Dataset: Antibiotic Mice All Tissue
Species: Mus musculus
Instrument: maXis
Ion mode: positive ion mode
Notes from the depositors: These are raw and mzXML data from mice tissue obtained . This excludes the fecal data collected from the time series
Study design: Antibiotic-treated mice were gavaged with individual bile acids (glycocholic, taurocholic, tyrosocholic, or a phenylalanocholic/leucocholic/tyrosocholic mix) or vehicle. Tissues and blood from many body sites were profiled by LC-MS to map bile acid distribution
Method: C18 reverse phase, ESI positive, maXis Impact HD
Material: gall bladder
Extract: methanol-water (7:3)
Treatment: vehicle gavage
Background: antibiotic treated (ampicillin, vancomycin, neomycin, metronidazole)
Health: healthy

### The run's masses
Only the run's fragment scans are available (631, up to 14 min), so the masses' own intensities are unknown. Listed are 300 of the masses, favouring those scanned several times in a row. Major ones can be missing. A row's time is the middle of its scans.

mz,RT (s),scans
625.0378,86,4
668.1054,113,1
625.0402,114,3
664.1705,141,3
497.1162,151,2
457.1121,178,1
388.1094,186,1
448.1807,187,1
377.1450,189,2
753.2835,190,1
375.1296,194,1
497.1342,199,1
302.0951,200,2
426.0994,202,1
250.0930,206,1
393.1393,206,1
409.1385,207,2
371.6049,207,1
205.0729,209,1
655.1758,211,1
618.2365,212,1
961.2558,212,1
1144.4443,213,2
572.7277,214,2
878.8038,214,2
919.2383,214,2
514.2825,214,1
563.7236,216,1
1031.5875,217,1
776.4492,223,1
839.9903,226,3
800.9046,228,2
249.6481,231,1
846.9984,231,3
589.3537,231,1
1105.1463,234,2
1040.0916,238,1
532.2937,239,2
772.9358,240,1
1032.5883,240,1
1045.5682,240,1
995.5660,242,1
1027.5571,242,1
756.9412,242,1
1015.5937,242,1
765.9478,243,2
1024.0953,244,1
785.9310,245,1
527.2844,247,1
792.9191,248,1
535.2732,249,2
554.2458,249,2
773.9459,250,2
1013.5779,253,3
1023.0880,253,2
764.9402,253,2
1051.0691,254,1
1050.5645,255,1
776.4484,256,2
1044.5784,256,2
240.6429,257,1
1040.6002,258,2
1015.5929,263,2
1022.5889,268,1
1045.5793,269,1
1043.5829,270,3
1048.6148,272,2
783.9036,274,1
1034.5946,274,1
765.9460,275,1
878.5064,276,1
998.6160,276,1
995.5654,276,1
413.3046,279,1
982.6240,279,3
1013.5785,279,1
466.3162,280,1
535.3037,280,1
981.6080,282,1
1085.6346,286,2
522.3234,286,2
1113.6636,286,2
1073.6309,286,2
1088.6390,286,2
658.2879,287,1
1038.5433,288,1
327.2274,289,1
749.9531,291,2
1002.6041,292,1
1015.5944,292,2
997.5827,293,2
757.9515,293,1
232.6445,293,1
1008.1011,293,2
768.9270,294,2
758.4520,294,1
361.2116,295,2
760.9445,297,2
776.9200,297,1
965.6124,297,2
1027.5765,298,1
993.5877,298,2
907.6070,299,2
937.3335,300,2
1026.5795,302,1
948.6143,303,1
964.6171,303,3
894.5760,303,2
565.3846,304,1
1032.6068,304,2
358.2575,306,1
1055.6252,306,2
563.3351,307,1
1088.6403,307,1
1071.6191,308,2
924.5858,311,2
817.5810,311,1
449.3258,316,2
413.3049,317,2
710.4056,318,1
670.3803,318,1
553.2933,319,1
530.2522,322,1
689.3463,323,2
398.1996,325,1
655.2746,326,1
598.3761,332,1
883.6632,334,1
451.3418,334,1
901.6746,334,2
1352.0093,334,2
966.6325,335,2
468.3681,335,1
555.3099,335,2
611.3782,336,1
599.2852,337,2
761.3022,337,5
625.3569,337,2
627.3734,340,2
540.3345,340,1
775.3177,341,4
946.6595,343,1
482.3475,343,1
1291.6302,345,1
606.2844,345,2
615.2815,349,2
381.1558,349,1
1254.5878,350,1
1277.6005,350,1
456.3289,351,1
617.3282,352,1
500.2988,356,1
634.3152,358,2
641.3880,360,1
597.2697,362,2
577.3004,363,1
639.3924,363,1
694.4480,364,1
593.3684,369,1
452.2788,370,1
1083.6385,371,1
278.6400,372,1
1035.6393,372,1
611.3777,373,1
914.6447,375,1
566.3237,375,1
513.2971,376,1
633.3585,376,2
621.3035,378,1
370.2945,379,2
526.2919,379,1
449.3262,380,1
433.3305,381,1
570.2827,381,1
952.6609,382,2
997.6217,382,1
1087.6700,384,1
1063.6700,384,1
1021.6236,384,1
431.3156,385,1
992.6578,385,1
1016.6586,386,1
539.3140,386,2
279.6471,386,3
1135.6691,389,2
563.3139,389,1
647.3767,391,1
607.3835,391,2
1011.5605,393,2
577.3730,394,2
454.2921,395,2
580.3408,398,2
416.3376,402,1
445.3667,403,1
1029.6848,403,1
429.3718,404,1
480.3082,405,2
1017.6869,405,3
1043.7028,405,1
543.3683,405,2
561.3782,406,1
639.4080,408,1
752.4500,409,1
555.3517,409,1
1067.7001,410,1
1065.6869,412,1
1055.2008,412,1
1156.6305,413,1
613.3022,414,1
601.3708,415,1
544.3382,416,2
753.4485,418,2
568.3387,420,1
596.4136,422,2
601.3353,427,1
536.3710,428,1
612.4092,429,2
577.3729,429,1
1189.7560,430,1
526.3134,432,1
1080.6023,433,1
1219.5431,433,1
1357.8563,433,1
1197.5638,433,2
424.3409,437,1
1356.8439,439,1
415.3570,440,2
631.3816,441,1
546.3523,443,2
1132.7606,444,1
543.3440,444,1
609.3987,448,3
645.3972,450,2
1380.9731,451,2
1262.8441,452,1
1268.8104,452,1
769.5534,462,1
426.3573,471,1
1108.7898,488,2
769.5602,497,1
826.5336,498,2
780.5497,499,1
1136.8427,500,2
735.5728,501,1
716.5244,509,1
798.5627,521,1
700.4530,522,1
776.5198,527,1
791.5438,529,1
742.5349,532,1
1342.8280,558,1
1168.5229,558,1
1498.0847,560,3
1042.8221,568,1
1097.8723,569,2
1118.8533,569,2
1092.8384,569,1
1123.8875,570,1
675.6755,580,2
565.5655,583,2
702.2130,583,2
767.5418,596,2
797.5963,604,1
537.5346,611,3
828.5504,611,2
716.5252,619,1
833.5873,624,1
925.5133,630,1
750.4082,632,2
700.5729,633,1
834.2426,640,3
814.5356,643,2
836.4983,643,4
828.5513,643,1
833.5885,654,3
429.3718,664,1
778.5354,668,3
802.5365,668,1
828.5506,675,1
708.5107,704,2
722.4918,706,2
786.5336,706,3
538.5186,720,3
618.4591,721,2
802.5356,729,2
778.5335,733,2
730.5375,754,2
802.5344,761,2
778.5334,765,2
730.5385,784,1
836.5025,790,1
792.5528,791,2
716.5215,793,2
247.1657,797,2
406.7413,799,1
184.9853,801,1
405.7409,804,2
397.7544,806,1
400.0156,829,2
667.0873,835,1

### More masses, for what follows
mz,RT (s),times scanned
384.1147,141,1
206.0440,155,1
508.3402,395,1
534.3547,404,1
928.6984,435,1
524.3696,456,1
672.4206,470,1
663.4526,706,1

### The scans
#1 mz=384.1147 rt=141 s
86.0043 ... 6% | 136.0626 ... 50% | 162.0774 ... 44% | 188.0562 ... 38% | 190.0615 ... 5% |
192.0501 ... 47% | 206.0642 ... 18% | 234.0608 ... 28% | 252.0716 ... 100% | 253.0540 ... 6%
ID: Neutral formula C14H17N5O8 ([M+H]+); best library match S-N6-succinyladenosine, SMILES O=C(O)CC(Nc1ncnc2c1ncn2C1OC(CO)C(O)C1O)C(=O)O. Regioisomers cannot be ruled out by MS2.
Peak formulas, by exact mass: 136.0626 C7H8N2O+•; 162.0774 C7H8N5+; 188.0562 C8H6N5O+ (loss of C6H12O7); 206.0642 C7H12NO6+ (loss of C7H6N4O2); 234.0608 C9H8N5O3+ (loss of C5H10O5); 252.0716 C9H10N5O4+ (*n1cnc2c(NC(CC(=O)O)C(=O)O)ncnc21)

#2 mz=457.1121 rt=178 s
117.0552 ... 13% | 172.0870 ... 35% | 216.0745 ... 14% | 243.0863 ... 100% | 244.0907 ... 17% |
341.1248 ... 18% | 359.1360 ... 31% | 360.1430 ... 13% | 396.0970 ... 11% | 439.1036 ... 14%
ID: [M+H]+ of C17H21N4O9P, probably flavin mononucleotide, Cc1cc2nc3c(O)nc(=O)nc-3n(CC(O)C(O)C(O)COP(=O)(O)O)c2cc1C. Estimated probability 0.82. Class: Pteridines and derivatives.
Peak formulas, by exact mass: 243.0863 C12H11N4O2+ (*n1c2nc(=O)nc(O)c-2nc2cc(C)c(C)cc21); 341.1248 C15H22N2O5P+ (loss of C2N2O4)
Structure candidates for C17H21N4O9P [M+H]+, most likely first: flavin mononucleotide, Cc1cc2nc3c(O)nc(=O)nc-3n(CC(O)C(O)C(O)COP(=O)(O)O)c2cc1C (82%); Cc1cc2nc3c(=O)[nH]c(=O)nc-3n(CC(O)C(OP(=O)(O)O)C(O)CO)c2cc1C (3%); something else (15%)

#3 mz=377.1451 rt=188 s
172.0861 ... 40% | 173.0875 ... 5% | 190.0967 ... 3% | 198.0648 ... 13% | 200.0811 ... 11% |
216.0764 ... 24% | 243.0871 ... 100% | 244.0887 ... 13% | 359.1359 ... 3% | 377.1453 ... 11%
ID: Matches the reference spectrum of Riboflavin. Formula C17H20N4O6, ion [M+H]+, structure Cc1cc2nc3c(=O)[nH]c(=O)nc-3n(CC(O)C(O)C(O)CO)c2cc1C. Compound class: Pteridines and derivatives.
Peak formulas, by exact mass: 172.0861 C10H10N3+; 190.0967 C10H12N3O+ (loss of C7H9NO5); 198.0648 C11H8N3O+ (loss of C6H13NO5); 200.0811 C11H10N3O+ (loss of C6H11NO5); 216.0764 C11H10N3O2+ (loss of C6H11NO4); 243.0871 C12H11N4O2+ (*n1c2nc(=O)[nH]c(=O)c-2nc2cc(C)c(C)cc21); 377.1453 precursor

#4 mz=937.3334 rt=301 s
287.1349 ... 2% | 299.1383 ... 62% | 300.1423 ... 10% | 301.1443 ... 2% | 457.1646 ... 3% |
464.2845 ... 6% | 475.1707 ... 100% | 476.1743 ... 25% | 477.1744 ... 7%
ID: [M+H]+ of C45H52N4O18; a weak lead is Bilirubin diglucuronide, C=CC1=C(C)C(=Cc2[nH]c(Cc3[nH]c(C=C4NC(=O)C(C)=C4C=C)c(C)c3CCC(=O)OC3OC(C(=O)O)C(O)C(O)C3O)c(CCC(=O)OC3OC(C(=O)O)C(O)C(O)C3O)c2C)NC1=O or something close to it. Estimated probability 0.52. Class: Tetrapyrroles and derivatives.
Peak formulas, by exact mass: 299.1383 C17H19N2O3+
Structure candidates for C45H52N4O18 [M+H]+, most likely first: Bilirubin diglucuronide, C=CC1=C(C)C(=Cc2[nH]c(Cc3[nH]c(C=C4NC(=O)C(C)=C4C=C)c(C)c3CCC(=O)OC3OC(C(=O)O)C(O)C(O)C3O)c(CCC(=O)OC3OC(C(=O)O)C(O)C(O)C3O)c2C)NC1=O (30%); C=CC1=C(C)C(OC(=O)C2OC(O)C(O)C(O)C2O)=NC1=Cc1[nH]c(Cc2[nH]c(C=C3N=C(OC(=O)C4OC(O)C(O)C(O)C4O)C(C=C)=C3C)c(C)c2CCC(=O)O)c(CCC(=O)O)c1C (4%); something else (66%)

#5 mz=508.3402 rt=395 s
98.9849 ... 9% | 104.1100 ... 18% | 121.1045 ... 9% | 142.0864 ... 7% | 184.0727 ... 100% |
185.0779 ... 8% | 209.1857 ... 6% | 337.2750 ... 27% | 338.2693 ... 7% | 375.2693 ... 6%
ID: Probably LPC 17:1, C25H50NO7P, as [M+H]+. Estimated probability 0.76.
Peak formulas, by exact mass: 142.0864 C7H12NO2+; 184.0727 C5H15NO4P+; 337.2750 C24H35N+•

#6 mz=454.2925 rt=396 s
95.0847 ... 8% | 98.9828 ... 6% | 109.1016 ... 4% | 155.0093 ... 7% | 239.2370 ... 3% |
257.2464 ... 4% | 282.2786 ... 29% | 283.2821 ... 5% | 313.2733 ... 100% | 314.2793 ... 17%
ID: Level 3: LPE 16:0 | C21H44NO7P | [M+H]+. The spectrum gives chain length, not branching or attachment site.
Peak formulas, by exact mass: 95.0847 C7H11+; 98.9828 H4O4P+; 109.1016 C8H13+; 155.0093 C3H8O5P+; 257.2464 C16H33O2+ (loss of C5H12NO5P); 282.2786 C18H36NO+ (loss of C3H9O6P); 313.2733 C19H37O3+ (loss of C2H8NO4P)

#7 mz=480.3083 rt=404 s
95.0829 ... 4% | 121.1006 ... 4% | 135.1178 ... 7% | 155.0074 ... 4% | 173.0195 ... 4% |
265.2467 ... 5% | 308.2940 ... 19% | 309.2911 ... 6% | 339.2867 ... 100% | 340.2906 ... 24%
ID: Lipid: LPE 18:1 (C23H46NO7P, [M+H]+). The chain is known only by its carbons and double bonds.
Peak formulas, by exact mass: 121.1006 C9H13+; 173.0195 C3H10O6P+; 308.2940 C20H38NO+ (loss of C3H9O6P); 339.2867 C21H39O3+ (loss of C2H8NO4P)

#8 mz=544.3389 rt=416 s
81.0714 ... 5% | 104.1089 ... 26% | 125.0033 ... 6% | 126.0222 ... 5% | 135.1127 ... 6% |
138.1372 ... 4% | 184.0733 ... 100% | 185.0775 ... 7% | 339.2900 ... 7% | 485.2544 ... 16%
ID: Probably LPC 20:4, C28H50NO7P, as [M+H]+. This scan alone may not settle the call. Estimated probability 0.74.
Peak formulas, by exact mass: 184.0733 C5H15NO4P+

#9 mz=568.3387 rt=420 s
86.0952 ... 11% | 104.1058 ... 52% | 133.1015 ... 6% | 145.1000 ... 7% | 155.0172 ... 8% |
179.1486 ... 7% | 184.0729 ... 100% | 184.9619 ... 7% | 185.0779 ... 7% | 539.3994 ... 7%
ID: Level 3: LPC 22:6 | C30H50NO7P | [M+H]+. The chain is known only by its carbons and double bonds.
Peak formulas, by exact mass: 86.0952 C5H12N+; 104.1058 C5H14NO+; 133.1015 C10H13+; 145.1000 C11H13+; 184.0729 C5H15NO4P+

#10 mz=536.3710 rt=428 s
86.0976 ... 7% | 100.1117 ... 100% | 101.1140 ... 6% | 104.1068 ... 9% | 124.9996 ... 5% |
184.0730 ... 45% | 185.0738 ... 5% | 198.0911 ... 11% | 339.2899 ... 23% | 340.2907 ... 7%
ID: [M+H]+ of LPC 19:1, C27H54NO7P (rule-based lipid annotation). The chain is known only by its carbons and double bonds.
Peak formulas, by exact mass: 100.1117 C6H14N+; 104.1068 C5H14NO+; 124.9996 C2H6O4P+; 184.0730 C5H15NO4P+; 198.0911 C13H12NO+; 339.2899 C24H37N+•

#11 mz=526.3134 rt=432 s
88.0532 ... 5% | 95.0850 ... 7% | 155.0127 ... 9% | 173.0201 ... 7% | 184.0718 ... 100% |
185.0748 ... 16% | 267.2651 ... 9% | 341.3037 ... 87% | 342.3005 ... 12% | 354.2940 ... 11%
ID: A weak lead: PC 16:0;O, C24H48NO9P, [M+H]+. This scan alone may not settle the call. Estimated probability 0.90.
Peak formulas, by exact mass: 95.0850 C7H11+; 173.0201 C3H10O6P+; 184.0718 C5H15NO4P+; 341.3037 C21H41O3+ (loss of C3H8NO6P)

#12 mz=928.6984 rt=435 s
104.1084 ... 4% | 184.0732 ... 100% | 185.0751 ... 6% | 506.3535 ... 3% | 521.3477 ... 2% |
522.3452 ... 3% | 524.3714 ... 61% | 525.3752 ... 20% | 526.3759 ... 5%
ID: Probably PS 46:2, C52H98NO10P, as [M+H]+. Estimated probability 0.78.
Peak formulas, by exact mass: 184.0732 C5H15NO4P+

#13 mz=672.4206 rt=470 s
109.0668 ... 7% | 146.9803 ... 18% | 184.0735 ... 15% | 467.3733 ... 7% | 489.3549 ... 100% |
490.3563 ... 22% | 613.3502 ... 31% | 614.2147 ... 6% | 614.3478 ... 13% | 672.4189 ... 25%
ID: Lipid PC 25:1;O (C33H64NO9P, [M+Na]+); chains and positions are not fixed. Estimated probability 0.94.
Peak formulas, by exact mass: 146.9803 C2H5NaO4P+; 489.3549 C30H49O5+; 672.4189 precursor

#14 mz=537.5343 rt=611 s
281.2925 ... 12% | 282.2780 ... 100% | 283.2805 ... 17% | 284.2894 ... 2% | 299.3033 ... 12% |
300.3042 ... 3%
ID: [M+H]+ of C34H68N2O2; a weak lead is N-[2-(hexadecanoylamino)ethyl]hexadecanamide, CCCCCCCCCCCCCCCC(=O)NCCNC(=O)CCCCCCCCCCCCCCC or something close to it. Estimated probability 0.68. Class: Fatty Acyls.
Peak formulas, by exact mass: 282.2780 C18H36NO+; 299.3033 C18H39N2O+

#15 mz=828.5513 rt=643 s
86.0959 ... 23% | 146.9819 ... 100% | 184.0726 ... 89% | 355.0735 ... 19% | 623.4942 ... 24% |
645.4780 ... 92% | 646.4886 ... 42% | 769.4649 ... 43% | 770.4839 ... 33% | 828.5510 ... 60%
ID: Probably PC 38:6, C46H80NO8P, as [M+Na]+. Estimated probability 0.76.
Peak formulas, by exact mass: 86.0959 C5H12N+; 146.9819 C2H5NaO4P+; 646.4886 C37H70NNaO4P+ (loss of C9H10O4); 770.4839 C43H72NaO8P+•; 828.5510 precursor

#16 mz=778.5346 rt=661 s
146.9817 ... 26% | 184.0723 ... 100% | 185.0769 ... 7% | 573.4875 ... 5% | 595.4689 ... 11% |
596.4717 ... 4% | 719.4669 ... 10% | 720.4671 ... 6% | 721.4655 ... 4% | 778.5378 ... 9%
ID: Lipid PC 36:6 (C44H76NO8P, [M+H]+); chains and positions are not fixed. Estimated probability 0.99.
Peak formulas, by exact mass: 184.0723 C5H15NO4P+; 778.5378 precursor

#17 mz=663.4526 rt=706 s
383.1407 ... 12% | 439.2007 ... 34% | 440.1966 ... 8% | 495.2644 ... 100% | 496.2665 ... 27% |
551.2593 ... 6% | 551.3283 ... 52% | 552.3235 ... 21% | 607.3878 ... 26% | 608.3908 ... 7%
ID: Putatively Tris(2,4-di-tert-butylphenyl)phosphate (C42H63O4P, [M+H]+): CC(C)(C)c1ccc(OP(=O)(Oc2ccc(C(C)(C)C)cc2C(C)(C)C)Oc2ccc(C(C)(C)C)cc2C(C)(C)C)c(C(C)(C)C)c1.
Peak formulas, by exact mass: 439.2007 C26H32O4P+; 495.2644 C30H40O4P+ (loss of C12H24); 607.3878 C38H56O4P+ (loss of C4H8)

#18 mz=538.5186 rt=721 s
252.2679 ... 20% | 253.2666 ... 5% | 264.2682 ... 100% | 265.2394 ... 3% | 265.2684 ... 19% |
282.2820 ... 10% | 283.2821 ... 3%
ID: Cer 18:1;O2/16:0, C34H67NO3, [M+H]+ (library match). Class: ceramide.
Peak formulas, by exact mass: 252.2679 C17H34N+; 264.2682 C18H34N+

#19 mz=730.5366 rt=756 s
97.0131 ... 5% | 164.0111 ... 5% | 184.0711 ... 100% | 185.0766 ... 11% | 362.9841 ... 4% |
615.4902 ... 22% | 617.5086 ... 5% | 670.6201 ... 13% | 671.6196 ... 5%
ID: Level 3: PC 32:2 | C40H76NO8P | [M+H]+.
Peak formulas, by exact mass: 617.5086 C39H69O5+

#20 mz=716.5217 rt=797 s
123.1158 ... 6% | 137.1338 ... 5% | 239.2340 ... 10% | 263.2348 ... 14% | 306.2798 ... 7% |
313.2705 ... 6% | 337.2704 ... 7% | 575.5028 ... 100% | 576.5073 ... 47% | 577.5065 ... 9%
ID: [M+H]+ of PE 34:2, C39H74NO8P (rule-based lipid annotation). Sum composition; the individual chains are not resolved.
Peak formulas, by exact mass: 123.1158 C9H15+; 263.2348 C18H31O+; 575.5028 C37H67O4+ (loss of C2H8NO4P)

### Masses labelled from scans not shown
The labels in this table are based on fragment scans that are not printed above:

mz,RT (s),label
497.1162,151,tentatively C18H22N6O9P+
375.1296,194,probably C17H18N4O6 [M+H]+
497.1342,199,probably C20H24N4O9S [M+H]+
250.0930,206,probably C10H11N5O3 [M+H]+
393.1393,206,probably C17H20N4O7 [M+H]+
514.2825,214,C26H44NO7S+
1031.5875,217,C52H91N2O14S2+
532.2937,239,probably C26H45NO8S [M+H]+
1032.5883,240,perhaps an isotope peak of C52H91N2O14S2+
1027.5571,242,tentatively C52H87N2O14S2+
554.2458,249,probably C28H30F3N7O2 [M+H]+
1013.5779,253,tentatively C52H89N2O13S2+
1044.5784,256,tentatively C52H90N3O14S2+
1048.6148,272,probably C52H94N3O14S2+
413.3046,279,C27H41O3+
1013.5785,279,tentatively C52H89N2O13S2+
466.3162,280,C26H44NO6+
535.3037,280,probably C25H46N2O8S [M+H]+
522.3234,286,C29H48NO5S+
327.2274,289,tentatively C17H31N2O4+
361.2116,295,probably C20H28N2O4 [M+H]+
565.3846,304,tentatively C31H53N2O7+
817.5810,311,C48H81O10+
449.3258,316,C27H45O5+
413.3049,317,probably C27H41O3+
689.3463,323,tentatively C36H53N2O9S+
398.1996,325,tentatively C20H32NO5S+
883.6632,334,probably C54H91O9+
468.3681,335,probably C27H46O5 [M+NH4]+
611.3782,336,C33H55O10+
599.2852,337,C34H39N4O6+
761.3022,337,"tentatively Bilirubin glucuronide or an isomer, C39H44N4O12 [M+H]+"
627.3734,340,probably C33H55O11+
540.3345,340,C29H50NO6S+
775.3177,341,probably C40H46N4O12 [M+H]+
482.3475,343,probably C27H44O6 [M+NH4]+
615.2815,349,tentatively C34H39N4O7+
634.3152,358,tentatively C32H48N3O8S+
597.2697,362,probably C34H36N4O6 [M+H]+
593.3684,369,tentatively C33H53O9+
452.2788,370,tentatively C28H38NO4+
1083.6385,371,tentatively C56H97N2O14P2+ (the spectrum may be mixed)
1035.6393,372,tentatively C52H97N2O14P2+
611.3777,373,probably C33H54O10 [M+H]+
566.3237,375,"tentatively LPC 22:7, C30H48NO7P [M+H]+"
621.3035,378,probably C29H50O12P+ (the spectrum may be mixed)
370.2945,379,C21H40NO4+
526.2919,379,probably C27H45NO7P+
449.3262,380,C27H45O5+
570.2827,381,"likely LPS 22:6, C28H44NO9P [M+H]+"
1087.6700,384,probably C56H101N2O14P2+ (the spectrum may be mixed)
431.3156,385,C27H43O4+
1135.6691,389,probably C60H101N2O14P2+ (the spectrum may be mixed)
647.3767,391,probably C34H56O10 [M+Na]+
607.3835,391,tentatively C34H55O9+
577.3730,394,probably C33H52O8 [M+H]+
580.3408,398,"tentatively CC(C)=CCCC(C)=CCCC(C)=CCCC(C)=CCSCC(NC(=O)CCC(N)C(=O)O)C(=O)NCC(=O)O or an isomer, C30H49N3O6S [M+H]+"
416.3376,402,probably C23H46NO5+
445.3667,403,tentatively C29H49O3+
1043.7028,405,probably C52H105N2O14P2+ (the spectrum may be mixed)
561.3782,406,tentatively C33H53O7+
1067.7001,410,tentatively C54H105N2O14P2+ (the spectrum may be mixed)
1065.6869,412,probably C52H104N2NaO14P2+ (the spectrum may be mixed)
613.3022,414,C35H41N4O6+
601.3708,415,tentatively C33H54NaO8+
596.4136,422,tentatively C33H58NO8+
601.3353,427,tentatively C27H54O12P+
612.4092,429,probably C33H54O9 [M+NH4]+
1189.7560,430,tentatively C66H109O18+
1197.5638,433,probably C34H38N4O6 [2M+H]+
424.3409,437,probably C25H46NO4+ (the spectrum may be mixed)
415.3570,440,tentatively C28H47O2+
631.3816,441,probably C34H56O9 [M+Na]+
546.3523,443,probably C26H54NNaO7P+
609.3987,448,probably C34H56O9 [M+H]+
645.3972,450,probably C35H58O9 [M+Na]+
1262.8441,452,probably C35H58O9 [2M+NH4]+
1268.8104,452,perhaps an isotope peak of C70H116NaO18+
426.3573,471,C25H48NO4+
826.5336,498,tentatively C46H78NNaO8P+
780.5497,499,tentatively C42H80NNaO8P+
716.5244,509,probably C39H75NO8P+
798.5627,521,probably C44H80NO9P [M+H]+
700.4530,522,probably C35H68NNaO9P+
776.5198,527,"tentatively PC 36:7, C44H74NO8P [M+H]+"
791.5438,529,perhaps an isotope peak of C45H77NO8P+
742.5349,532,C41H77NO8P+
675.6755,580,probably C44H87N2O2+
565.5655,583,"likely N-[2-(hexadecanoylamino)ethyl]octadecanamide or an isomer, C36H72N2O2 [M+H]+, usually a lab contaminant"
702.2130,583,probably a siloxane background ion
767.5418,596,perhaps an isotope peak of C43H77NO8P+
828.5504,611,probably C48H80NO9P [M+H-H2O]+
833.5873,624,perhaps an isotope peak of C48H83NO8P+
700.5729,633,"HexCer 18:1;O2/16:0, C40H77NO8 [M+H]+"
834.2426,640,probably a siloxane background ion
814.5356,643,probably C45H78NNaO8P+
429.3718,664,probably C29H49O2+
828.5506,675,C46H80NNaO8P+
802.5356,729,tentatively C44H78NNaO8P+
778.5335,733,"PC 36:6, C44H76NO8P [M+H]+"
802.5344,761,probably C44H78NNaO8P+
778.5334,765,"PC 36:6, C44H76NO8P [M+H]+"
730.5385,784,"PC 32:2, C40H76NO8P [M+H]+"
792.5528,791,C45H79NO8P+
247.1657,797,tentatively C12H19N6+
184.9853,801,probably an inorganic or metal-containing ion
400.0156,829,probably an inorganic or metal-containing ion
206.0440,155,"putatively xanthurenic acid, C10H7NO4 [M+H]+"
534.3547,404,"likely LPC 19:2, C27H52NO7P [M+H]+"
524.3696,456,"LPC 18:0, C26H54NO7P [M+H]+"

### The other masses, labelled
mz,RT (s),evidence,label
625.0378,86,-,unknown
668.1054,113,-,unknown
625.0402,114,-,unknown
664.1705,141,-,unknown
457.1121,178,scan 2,"likely flavin mononucleotide, C17H21N4O9P [M+H]+"
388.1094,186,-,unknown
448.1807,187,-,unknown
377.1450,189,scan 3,"putatively Riboflavin, C17H20N4O6 [M+H]+"
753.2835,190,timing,probably [2M+H]+ of the molecule that gives 377.1450 (putatively Riboflavin)
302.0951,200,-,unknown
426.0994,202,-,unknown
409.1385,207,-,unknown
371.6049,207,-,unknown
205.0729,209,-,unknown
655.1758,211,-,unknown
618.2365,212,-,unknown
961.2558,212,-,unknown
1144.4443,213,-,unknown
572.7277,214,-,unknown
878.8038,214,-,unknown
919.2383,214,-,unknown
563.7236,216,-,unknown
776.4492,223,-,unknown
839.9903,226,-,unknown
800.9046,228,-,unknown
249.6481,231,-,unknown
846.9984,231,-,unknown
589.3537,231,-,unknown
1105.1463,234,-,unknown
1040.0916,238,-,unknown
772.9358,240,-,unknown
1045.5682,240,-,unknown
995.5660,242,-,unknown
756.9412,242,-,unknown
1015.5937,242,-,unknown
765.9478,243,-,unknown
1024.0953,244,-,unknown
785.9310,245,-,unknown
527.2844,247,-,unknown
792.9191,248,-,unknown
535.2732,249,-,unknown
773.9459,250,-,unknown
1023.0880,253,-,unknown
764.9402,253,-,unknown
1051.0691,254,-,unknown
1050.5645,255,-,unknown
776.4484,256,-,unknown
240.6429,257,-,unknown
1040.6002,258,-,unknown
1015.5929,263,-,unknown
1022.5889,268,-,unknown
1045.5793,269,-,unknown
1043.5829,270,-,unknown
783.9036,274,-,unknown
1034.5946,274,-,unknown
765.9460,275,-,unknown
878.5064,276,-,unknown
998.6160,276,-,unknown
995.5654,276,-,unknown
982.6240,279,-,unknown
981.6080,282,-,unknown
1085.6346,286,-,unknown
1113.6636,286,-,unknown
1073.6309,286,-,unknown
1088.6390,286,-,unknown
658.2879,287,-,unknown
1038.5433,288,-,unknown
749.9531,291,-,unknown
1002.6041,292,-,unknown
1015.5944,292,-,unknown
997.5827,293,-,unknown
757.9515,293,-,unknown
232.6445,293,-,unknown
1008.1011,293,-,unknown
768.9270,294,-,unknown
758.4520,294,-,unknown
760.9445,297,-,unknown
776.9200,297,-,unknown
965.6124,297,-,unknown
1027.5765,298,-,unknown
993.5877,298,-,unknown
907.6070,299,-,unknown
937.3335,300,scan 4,"tentatively Bilirubin diglucuronide or an isomer, C45H52N4O18 [M+H]+"
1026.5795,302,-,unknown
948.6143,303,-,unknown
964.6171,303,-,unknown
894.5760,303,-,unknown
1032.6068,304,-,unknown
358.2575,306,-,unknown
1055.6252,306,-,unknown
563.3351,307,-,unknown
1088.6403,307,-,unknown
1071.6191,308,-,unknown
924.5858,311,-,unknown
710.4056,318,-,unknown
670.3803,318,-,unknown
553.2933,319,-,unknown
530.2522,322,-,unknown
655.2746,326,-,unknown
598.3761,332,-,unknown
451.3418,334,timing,probably [M+H]+ of the molecule that gives 468.3681 (C27H46O5)
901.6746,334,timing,probably [2M+H]+ of the molecule that gives 468.3681 (C27H46O5)
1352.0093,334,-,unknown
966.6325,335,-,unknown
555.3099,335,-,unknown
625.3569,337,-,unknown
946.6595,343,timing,probably [2M+NH4]+ of the molecule that gives 482.3475 (C27H44O6)
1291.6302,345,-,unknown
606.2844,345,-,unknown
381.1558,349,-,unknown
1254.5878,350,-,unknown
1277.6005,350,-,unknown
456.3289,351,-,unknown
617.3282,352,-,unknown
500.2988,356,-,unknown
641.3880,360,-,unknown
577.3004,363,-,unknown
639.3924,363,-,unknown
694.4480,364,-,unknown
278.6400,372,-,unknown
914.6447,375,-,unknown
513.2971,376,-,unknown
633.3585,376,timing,probably [M+Na]+ of the molecule that gives 611.3777 (C33H54O10)
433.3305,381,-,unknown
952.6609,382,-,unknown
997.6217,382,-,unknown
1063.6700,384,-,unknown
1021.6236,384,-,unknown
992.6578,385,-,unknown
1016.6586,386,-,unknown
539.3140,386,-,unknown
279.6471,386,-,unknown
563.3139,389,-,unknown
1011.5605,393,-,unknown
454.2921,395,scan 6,"LPE 16:0, C21H44NO7P [M+H]+"
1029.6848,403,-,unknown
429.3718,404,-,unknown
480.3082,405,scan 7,"LPE 18:1, C23H46NO7P [M+H]+"
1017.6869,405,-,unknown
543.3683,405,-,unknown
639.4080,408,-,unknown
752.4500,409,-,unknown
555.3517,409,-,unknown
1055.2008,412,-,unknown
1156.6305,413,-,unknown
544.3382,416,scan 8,"likely LPC 20:4, C28H50NO7P [M+H]+"
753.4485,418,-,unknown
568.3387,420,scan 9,"LPC 22:6, C30H50NO7P [M+H]+"
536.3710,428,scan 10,"LPC 19:1, C27H54NO7P [M+H]+"
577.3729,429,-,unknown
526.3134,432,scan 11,"tentatively PC 16:0;O, C24H48NO9P [M+H]+"
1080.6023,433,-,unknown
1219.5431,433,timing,probably [2M+Na]+ of the molecule that gives 1197.5638 (C34H38N4O6)
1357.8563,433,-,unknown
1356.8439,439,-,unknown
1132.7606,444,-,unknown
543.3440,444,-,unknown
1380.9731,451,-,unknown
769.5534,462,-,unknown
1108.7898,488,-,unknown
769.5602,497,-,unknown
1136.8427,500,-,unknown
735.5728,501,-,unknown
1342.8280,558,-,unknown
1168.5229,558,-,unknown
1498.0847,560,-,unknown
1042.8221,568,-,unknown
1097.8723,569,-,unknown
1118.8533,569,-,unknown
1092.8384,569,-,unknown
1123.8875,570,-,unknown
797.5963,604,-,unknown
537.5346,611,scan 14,"tentatively N-[2-(hexadecanoylamino)ethyl]hexadecanamide or an isomer, C34H68N2O2 [M+H]+, usually a lab contaminant"
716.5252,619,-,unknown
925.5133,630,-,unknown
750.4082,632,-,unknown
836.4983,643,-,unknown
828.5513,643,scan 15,"likely PC 38:6, C46H80NO8P [M+Na]+"
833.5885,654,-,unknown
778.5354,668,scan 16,"PC 36:6, C44H76NO8P [M+H]+"
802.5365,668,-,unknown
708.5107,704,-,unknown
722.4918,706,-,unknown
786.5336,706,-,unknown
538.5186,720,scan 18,"putatively Cer 18:1;O2/16:0, C34H67NO3 [M+H]+"
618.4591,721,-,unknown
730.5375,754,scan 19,"PC 32:2, C40H76NO8P [M+H]+"
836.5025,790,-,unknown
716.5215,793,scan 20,"PE 34:2, C39H74NO8P [M+H]+"
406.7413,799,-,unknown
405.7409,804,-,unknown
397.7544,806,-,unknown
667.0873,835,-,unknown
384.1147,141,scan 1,"putatively S-N6-succinyladenosine, C14H17N5O8 [M+H]+"
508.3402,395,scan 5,"likely LPC 17:1, C25H50NO7P [M+H]+"
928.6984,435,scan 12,"likely PS 46:2, C52H98NO10P [M+H]+"
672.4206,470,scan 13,"PC 25:1;O, C33H64NO9P [M+Na]+"
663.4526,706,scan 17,"putatively Tris(2,4-di-tert-butylphenyl)phosphate, C42H63O4P [M+H]+, usually a lab contaminant"

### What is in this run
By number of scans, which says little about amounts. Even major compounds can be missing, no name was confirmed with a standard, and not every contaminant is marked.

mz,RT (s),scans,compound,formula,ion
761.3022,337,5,tentatively Bilirubin glucuronide or an isomer,C39H44N4O12,[M+H]+
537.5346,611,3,"tentatively N-[2-(hexadecanoylamino)ethyl]hexadecanamide or an isomer, usually a lab contaminant",C34H68N2O2,[M+H]+
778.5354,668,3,PC 36:6,C44H76NO8P,[M+H]+
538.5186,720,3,putatively Cer 18:1;O2/16:0,C34H67NO3,[M+H]+
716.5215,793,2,PE 34:2,C39H74NO8P,[M+H]+
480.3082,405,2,LPE 18:1,C23H46NO7P,[M+H]+
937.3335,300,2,tentatively Bilirubin diglucuronide or an isomer,C45H52N4O18,[M+H]+
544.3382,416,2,likely LPC 20:4,C28H50NO7P,[M+H]+
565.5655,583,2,"likely N-[2-(hexadecanoylamino)ethyl]octadecanamide or an isomer, usually a lab contaminant",C36H72N2O2,[M+H]+
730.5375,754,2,PC 32:2,C40H76NO8P,[M+H]+
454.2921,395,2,LPE 16:0,C21H44NO7P,[M+H]+
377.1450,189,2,putatively Riboflavin,C17H20N4O6,[M+H]+
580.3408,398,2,tentatively CC(C)=CCCC(C)=CCCC(C)=CCCC(C)=CCSCC(NC(=O)CCC(N)C(=O)O)C(=O)NCC(=O)O or an isomer,C30H49N3O6S,[M+H]+
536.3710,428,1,LPC 19:1,C27H54NO7P,[M+H]+
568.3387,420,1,LPC 22:6,C30H50NO7P,[M+H]+
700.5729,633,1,HexCer 18:1;O2/16:0,C40H77NO8,[M+H]+
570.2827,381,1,likely LPS 22:6,C28H44NO9P,[M+H]+
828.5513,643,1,likely PC 38:6,C46H80NO8P,[M+Na]+
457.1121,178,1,likely flavin mononucleotide,C17H21N4O9P,[M+H]+
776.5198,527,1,tentatively PC 36:7,C44H74NO8P,[M+H]+
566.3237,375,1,tentatively LPC 22:7,C30H48NO7P,[M+H]+
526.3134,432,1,tentatively PC 16:0;O,C24H48NO9P,[M+H]+
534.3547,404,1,likely LPC 19:2,C27H52NO7P,[M+H]+
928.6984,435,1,likely PS 46:2,C52H98NO10P,[M+H]+
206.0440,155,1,putatively xanthurenic acid,C10H7NO4,[M+H]+
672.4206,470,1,PC 25:1;O,C33H64NO9P,[M+Na]+
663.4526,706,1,"putatively Tris(2,4-di-tert-butylphenyl)phosphate, usually a lab contaminant",C42H63O4P,[M+H]+
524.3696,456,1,LPC 18:0,C26H54NO7P,[M+H]+
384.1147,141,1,putatively S-N6-succinyladenosine,C14H17N5O8,[M+H]+
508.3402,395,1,likely LPC 17:1,C25H50NO7P,[M+H]+